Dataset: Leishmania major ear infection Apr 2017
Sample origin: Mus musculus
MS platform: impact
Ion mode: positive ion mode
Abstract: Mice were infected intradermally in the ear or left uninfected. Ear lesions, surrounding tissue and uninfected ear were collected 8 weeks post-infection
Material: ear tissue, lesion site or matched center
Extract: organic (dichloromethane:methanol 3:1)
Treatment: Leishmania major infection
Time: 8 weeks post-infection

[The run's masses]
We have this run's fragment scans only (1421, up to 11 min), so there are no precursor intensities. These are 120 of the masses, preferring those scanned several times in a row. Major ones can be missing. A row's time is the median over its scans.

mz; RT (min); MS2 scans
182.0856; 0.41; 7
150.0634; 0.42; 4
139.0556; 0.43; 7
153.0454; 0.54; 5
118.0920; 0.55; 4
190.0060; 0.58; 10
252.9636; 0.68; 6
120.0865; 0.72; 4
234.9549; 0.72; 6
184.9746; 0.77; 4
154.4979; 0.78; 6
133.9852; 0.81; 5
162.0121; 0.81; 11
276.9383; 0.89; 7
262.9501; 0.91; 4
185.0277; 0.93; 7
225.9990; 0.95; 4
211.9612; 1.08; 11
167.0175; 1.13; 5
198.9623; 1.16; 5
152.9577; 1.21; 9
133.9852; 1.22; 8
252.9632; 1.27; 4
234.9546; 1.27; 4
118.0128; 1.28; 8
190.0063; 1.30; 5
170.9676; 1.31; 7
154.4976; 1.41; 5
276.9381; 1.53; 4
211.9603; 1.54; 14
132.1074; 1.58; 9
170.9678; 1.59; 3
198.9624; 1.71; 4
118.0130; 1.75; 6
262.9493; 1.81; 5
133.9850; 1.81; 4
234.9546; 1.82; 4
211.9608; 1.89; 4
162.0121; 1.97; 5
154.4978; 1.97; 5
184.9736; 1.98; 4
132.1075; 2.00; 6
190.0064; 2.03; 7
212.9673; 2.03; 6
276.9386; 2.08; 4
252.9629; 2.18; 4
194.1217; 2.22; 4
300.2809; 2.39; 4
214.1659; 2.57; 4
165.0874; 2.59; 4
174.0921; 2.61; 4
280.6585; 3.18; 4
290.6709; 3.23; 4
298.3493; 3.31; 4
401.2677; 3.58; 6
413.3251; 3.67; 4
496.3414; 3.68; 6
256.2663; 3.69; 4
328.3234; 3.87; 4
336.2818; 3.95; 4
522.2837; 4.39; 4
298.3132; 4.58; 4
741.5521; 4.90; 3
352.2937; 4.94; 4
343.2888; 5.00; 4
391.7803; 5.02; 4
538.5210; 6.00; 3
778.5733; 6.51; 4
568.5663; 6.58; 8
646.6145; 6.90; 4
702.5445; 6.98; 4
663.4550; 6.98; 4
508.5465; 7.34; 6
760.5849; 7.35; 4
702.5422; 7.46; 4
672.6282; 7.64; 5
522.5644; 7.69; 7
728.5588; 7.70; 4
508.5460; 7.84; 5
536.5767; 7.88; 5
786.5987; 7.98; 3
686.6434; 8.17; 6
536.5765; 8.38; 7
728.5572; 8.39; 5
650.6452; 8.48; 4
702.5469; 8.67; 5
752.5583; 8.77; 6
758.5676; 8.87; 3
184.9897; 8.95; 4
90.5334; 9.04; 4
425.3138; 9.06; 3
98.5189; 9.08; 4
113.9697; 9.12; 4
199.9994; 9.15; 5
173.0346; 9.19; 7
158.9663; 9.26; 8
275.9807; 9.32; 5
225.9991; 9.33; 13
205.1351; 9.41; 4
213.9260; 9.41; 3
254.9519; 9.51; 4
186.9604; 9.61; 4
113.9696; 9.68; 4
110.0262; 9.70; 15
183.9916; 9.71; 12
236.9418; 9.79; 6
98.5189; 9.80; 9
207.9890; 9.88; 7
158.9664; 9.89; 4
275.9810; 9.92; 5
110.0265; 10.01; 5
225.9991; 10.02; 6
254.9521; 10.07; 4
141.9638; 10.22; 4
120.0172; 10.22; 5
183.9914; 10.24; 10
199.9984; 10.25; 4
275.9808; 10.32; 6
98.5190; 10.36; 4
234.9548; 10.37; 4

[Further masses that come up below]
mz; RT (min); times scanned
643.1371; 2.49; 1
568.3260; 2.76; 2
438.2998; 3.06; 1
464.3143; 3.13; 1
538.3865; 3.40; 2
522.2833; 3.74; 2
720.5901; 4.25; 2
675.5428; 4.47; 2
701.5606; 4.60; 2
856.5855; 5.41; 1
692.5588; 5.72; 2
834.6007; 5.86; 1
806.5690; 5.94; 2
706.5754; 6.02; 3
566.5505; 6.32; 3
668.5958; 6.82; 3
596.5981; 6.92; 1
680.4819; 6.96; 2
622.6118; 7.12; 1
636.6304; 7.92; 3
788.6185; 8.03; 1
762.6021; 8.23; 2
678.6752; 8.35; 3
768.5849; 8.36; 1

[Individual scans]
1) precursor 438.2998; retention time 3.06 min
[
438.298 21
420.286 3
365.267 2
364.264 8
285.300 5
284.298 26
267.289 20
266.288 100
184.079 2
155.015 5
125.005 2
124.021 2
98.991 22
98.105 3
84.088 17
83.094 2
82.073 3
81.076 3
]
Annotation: A weak lead: LPE O-16:1, C21H44NO6P, [M+H]+. This scan alone may not settle the call.
Fragment ions:
  438.298 = C21H45NO6P+ (precursor)
  364.264 = C18H39NO4P+ (C3H6O2 lost)
  284.298 = C18H38NO+
  266.288 = C18H36N+

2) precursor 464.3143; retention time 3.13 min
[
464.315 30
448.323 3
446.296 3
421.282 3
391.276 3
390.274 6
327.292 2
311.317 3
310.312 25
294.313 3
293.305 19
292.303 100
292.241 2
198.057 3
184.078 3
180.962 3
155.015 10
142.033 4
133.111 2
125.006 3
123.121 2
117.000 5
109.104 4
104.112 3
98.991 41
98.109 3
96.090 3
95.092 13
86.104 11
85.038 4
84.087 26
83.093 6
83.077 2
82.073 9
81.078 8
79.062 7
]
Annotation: Probably LPE O-18:2, C23H46NO6P, as [M+H]+.
Fragment ions:
  464.315 = C23H47NO6P+ (precursor)
  310.312 = C20H40NO+
  292.303 = C20H38N+

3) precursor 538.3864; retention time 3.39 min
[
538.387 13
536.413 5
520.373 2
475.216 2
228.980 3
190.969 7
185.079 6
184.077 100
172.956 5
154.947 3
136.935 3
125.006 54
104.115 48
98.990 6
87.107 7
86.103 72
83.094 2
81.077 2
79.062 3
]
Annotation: A weak lead: LPC 19:0, C27H56NO7P, [M+H]+. Some main peaks are unassigned, so the spectrum may be mixed.

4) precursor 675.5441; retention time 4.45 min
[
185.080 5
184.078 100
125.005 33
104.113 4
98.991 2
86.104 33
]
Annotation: Probably SM 32:1;O2, C37H75N2O6P, as [M+H]+. This scan alone may not settle the call.
Fragment ions:
  184.078 = C12H10NO+

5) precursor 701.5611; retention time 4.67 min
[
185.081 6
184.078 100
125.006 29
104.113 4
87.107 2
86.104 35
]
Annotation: Lipid SM 34:2;O2 (C39H77N2O6P, [M+H]+); chains and positions are not fixed.
Fragment ions:
  184.078 = C12H10NO+

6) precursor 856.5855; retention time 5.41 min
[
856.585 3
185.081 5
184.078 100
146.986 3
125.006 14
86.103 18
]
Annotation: Probably PC 42:9, C50H82NO8P, as [M+H]+.
Fragment ions:
  856.585 = C50H83NO8P+ (precursor)
  184.078 = C12H10NO+

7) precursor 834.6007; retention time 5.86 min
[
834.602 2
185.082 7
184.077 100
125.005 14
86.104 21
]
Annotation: Lipid PC 40:6 (C48H84NO8P, [M+H]+); chains and positions are not fixed.
Fragment ions:
  834.602 = C48H85NO8P+ (precursor)
  184.077 = C12H10NO+

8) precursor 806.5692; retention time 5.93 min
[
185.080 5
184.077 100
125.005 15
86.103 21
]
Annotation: Lipid PC 38:6 (C46H80NO8P, [M+H]+); chains and positions are not fixed.
Fragment ions:
  184.077 = C12H10NO+

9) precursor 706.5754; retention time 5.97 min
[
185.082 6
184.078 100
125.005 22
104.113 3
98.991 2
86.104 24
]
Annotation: Lipid PC O-31:0 (C39H80NO7P, [M+H]+); chains and positions are not fixed.
Fragment ions:
  184.078 = C12H10NO+

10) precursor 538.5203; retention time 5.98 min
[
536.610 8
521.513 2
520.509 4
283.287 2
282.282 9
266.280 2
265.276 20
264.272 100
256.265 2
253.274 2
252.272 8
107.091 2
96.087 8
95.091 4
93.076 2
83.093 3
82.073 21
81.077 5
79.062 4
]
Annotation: Lipid: Cer 18:1;O2/16:0 (C34H67NO3, [M+H]+). Double-bond positions are not determined.
Fragment ions:
  282.282 = C18H36NO+
  264.272 = C18H34N+
  252.272 = C17H34N+

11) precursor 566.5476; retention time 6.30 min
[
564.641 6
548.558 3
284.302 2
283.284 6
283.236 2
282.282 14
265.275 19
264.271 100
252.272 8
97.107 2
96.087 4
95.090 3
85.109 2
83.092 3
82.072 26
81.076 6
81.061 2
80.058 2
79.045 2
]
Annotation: The fragments point to ceramide: Cer 18:1;O2/18:0, C36H71NO3, [M+H]+.
Fragment ions:
  282.282 = C18H36NO+
  264.271 = C18H34N+
  252.272 = C17H34N+

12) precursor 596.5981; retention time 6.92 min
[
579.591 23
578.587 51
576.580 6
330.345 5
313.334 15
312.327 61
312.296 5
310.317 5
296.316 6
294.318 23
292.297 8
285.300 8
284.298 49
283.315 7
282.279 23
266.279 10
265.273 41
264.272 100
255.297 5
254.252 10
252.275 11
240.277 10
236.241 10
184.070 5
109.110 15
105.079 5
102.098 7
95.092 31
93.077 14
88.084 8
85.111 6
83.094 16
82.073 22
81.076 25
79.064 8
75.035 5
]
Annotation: A weak lead: Cer 38:0;O2, C38H77NO3, [M+H]+.
Fragment ions:
  578.587 = C38H76NO2+ (H2O lost)
  312.327 = C20H42NO+
  294.318 = C20H40N+
  284.298 = C18H38NO+
  282.279 = C18H36NO+
  264.272 = C18H34N+

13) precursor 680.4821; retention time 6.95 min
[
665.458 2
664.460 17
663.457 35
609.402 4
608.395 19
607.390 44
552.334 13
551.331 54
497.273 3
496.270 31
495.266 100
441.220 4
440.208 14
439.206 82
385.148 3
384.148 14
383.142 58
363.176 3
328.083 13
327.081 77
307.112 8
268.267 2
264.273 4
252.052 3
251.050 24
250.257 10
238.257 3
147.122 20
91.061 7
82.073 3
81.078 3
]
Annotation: Likely Tris(2,4-di-tert-butylphenyl)phosphate, CC(C)(C)c1ccc(OP(=O)(Oc2ccc(C(C)(C)C)cc2C(C)(C)C)Oc2ccc(C(C)(C)C)cc2C(C)(C)C)c(C(C)(C)C)c1 (C42H63O4P, [M+NH4]+).
Fragment ions:
  663.457 = C42H64O4P+ (NH3 lost)
  607.390 = C38H56O4P+ (C4H11N lost)
  551.331 = C34H48O4P+
  495.266 = C30H40O4P+
  439.206 = C26H32O4P+
  383.142 = C22H24O4P+
Ranked candidates for C42H63O4P [M+NH4]+:
  Tris(2,4-di-tert-butylphenyl)phosphate, CC(C)(C)c1ccc(OP(=O)(Oc2ccc(C(C)(C)C)cc2C(C)(C)C)Oc2ccc(C(C)(C)C)cc2C(C)(C)C)c(C(C)(C)C)c1, p=0.71
  something else, p=0.29

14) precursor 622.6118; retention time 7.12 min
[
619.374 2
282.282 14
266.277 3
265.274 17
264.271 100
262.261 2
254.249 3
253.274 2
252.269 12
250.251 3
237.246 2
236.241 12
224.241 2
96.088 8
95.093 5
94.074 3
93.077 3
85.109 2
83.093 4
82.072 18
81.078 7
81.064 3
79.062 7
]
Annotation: Lipid: Cer 18:1;O2/22:0 (C40H79NO3, [M+H]+).
Fragment ions:
  282.282 = C18H36NO+
  264.271 = C18H34N+
  252.269 = C17H34N+

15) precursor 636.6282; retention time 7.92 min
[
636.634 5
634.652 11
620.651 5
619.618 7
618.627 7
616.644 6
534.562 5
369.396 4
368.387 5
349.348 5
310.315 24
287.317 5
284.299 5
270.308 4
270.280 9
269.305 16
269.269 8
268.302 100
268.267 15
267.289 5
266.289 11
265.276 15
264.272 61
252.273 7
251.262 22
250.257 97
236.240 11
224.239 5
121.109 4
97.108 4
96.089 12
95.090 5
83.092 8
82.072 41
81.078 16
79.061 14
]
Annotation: [M+H]+ of Cer 41:1;O2, C41H81NO3 (rule-based lipid annotation).
Fragment ions:
  636.634 = C41H82NO3+ (precursor)
  618.627 = C41H80NO2+ (H2O lost)
  534.562 = C36H72NO+
  368.387 = C24H50NO+
  349.348 = C24H45O+
  310.315 = C20H40NO+
  270.280 = C17H36NO+
  268.302 = C18H38N+
  264.272 = C18H34N+
  236.240 = C16H30N+
  224.239 = C15H30N+

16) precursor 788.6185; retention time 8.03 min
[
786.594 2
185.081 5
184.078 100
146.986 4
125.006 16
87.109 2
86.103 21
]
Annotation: A weak lead: PC 36:1, C44H86NO8P, [M+H]+. This scan alone may not settle the call.
Fragment ions:
  184.078 = C12H10NO+

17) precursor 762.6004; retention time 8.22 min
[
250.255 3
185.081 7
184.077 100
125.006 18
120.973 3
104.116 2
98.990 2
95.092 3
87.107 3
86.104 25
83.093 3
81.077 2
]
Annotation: Probably PC 34:0, C42H84NO8P, as [M+H]+.
Fragment ions:
  184.077 = C12H10NO+

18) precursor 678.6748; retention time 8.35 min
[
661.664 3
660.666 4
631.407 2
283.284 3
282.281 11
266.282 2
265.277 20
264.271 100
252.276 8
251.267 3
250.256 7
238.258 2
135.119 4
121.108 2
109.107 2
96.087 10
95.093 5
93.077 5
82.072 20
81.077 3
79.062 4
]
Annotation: ceramide; Cer 18:1;O2/26:0; C44H87NO3; [M+H]+.
Fragment ions:
  282.281 = C18H36NO+
  264.271 = C18H34N+

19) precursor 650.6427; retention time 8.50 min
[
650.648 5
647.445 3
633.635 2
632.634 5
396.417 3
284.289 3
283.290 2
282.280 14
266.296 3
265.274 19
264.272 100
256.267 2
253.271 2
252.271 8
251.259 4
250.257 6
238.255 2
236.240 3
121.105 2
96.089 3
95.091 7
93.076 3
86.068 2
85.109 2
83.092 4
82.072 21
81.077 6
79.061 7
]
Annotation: ceramide; Cer 18:1;O2/24:0; C42H83NO3; [M+H]+.
Fragment ions:
  650.648 = C42H84NO3+ (precursor)
  632.634 = C42H82NO2+ (H2O lost)
  282.280 = C18H36NO+
  252.271 = C17H34N+

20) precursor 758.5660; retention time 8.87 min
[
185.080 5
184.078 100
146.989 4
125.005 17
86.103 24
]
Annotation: Probably PC 34:2, C42H80NO8P, as [M+H]+.
Fragment ions:
  184.078 = C12H10NO+

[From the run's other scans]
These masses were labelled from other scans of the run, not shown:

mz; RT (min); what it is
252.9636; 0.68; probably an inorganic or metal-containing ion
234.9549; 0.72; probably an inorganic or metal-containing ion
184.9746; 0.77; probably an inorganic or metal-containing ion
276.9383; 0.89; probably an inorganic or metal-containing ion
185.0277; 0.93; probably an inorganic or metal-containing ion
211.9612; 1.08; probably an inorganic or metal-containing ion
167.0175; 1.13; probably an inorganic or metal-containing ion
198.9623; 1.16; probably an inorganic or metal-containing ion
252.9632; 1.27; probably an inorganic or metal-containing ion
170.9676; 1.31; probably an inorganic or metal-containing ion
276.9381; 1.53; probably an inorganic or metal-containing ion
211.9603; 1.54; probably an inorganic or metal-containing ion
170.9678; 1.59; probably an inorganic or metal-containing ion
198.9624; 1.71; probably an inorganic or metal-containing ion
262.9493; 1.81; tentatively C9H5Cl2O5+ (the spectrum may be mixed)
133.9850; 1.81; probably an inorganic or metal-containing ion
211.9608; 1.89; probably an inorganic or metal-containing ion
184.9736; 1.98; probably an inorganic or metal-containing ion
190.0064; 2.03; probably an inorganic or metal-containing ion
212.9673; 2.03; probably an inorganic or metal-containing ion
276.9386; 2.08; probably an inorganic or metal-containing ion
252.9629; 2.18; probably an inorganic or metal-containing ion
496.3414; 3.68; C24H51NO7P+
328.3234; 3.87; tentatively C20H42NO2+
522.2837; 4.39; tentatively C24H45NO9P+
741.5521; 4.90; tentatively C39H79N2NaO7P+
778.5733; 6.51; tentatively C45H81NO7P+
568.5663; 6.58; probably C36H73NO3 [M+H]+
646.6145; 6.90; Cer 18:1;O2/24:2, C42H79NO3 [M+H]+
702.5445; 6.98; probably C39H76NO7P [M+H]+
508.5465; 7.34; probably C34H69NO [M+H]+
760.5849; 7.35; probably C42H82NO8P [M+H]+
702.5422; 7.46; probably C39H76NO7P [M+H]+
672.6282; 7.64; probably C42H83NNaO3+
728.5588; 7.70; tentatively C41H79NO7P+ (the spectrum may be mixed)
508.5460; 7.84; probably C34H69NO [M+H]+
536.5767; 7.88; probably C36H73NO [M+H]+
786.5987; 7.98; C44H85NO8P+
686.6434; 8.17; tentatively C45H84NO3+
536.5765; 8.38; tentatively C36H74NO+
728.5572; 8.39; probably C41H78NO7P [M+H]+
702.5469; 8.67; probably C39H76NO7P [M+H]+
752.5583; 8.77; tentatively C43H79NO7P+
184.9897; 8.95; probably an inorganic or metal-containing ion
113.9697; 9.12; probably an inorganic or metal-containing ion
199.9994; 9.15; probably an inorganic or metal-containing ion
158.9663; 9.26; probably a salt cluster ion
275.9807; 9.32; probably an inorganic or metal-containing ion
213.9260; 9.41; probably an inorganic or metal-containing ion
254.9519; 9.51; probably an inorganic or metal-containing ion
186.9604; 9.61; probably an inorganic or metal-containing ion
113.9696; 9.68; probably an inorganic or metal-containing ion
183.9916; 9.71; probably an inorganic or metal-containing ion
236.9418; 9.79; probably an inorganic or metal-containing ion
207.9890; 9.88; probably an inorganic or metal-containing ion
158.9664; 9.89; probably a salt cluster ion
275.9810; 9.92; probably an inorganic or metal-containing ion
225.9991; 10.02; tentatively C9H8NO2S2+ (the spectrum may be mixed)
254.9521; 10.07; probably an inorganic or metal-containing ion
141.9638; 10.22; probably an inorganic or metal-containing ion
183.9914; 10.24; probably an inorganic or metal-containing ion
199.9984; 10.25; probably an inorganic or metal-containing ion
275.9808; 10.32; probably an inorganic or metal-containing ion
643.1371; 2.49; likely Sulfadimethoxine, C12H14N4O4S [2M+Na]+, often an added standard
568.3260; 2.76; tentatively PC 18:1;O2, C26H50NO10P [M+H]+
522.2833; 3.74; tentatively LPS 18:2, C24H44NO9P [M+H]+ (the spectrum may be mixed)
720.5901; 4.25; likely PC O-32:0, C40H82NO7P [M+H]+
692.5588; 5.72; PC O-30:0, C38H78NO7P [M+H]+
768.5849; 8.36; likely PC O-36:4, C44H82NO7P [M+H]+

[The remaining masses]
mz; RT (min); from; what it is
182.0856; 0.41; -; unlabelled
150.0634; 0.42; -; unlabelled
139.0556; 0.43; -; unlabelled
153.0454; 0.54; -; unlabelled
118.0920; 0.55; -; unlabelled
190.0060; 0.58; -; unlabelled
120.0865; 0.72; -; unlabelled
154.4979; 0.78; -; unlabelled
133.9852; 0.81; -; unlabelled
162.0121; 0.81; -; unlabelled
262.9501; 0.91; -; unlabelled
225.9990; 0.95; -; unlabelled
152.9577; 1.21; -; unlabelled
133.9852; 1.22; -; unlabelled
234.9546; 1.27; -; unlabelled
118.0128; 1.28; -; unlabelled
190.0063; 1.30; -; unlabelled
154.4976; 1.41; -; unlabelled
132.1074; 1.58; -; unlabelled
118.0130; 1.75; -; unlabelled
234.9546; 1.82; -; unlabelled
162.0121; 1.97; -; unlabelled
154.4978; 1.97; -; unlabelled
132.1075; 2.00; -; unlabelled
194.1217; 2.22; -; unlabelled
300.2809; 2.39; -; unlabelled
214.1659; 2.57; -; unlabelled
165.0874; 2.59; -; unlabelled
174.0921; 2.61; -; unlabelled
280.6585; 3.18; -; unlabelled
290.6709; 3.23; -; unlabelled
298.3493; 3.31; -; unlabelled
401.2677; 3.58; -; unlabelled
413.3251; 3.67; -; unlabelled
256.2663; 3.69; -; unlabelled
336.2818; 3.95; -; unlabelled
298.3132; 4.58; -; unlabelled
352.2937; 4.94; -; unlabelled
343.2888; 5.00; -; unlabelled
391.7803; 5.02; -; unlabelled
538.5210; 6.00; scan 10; Cer 18:1;O2/16:0, C34H67NO3 [M+H]+
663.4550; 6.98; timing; probably [M+H]+ of the molecule that gives 680.4819 (likely Tris(2,4-di-tert-butylphenyl)phosphate), usually a lab contaminant
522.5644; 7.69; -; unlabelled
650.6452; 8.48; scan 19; Cer 18:1;O2/24:0, C42H83NO3 [M+H]+
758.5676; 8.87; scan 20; likely PC 34:2, C42H80NO8P [M+H]+
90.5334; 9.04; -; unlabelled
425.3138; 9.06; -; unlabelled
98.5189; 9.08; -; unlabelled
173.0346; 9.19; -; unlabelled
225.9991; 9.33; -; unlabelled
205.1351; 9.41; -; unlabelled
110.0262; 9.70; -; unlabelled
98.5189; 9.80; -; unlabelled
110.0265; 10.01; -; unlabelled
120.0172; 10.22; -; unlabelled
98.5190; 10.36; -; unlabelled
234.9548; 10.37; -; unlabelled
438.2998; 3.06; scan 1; tentatively LPE O-16:1, C21H44NO6P [M+H]+
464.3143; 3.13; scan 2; likely LPE O-18:2, C23H46NO6P [M+H]+
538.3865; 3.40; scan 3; tentatively LPC 19:0, C27H56NO7P [M+H]+ (the spectrum may be mixed)
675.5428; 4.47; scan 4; likely SM 32:1;O2, C37H75N2O6P [M+H]+
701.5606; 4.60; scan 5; SM 34:2;O2, C39H77N2O6P [M+H]+
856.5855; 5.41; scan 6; likely PC 42:9, C50H82NO8P [M+H]+
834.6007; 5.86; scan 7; PC 40:6, C48H84NO8P [M+H]+
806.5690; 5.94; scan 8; PC 38:6, C46H80NO8P [M+H]+
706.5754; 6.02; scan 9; PC O-31:0, C39H80NO7P [M+H]+
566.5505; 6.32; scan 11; Cer 18:1;O2/18:0, C36H71NO3 [M+H]+
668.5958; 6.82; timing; probably [M+Na]+ of the molecule that gives 646.6145 (Cer 18:1;O2/24:2)
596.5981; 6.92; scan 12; tentatively Cer 38:0;O2, C38H77NO3 [M+H]+
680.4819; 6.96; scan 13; likely Tris(2,4-di-tert-butylphenyl)phosphate, C42H63O4P [M+NH4]+, usually a lab contaminant
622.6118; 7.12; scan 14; Cer 18:1;O2/22:0, C40H79NO3 [M+H]+
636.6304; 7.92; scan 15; Cer 41:1;O2, C41H81NO3 [M+H]+
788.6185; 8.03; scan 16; tentatively PC 36:1, C44H86NO8P [M+H]+
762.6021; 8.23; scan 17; likely PC 34:0, C42H84NO8P [M+H]+
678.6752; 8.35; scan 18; Cer 18:1;O2/26:0, C44H87NO3 [M+H]+

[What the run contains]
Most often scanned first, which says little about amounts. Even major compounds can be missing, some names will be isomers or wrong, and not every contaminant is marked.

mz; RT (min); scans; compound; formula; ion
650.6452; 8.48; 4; Cer 18:1;O2/24:0; C42H83NO3; [M+H]+
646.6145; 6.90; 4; Cer 18:1;O2/24:2; C42H79NO3; [M+H]+
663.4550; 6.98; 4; likely Tris(2,4-di-tert-butylphenyl)phosphate, usually a lab contaminant; C42H63O4P; probably [M+H]+
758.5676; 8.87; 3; likely PC 34:2; C42H80NO8P; [M+H]+
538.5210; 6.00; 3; Cer 18:1;O2/16:0; C34H67NO3; [M+H]+
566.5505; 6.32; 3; Cer 18:1;O2/18:0; C36H71NO3; [M+H]+
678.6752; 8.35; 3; Cer 18:1;O2/26:0; C44H87NO3; [M+H]+
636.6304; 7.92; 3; Cer 41:1;O2; C41H81NO3; [M+H]+
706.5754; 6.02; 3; PC O-31:0; C39H80NO7P; [M+H]+
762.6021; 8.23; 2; likely PC 34:0; C42H84NO8P; [M+H]+
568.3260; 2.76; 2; tentatively PC 18:1;O2; C26H50NO10P; [M+H]+
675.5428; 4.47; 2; likely SM 32:1;O2; C37H75N2O6P; [M+H]+
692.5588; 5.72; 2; PC O-30:0; C38H78NO7P; [M+H]+
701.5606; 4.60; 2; SM 34:2;O2; C39H77N2O6P; [M+H]+
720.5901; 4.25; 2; likely PC O-32:0; C40H82NO7P; [M+H]+
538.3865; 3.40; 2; tentatively LPC 19:0 (the spectrum may be mixed); C27H56NO7P; [M+H]+
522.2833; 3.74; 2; tentatively LPS 18:2 (the spectrum may be mixed); C24H44NO9P; [M+H]+
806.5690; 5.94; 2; PC 38:6; C46H80NO8P; [M+H]+
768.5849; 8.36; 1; likely PC O-36:4; C44H82NO7P; [M+H]+
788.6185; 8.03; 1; tentatively PC 36:1; C44H86NO8P; [M+H]+
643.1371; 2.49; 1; likely Sulfadimethoxine, often an added standard; C12H14N4O4S; [2M+Na]+
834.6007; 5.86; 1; PC 40:6; C48H84NO8P; [M+H]+
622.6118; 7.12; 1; Cer 18:1;O2/22:0; C40H79NO3; [M+H]+
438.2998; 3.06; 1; tentatively LPE O-16:1; C21H44NO6P; [M+H]+
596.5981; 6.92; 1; tentatively Cer 38:0;O2; C38H77NO3; [M+H]+
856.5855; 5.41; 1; likely PC 42:9; C50H82NO8P; [M+H]+
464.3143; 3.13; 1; likely LPE O-18:2; C23H46NO6P; [M+H]+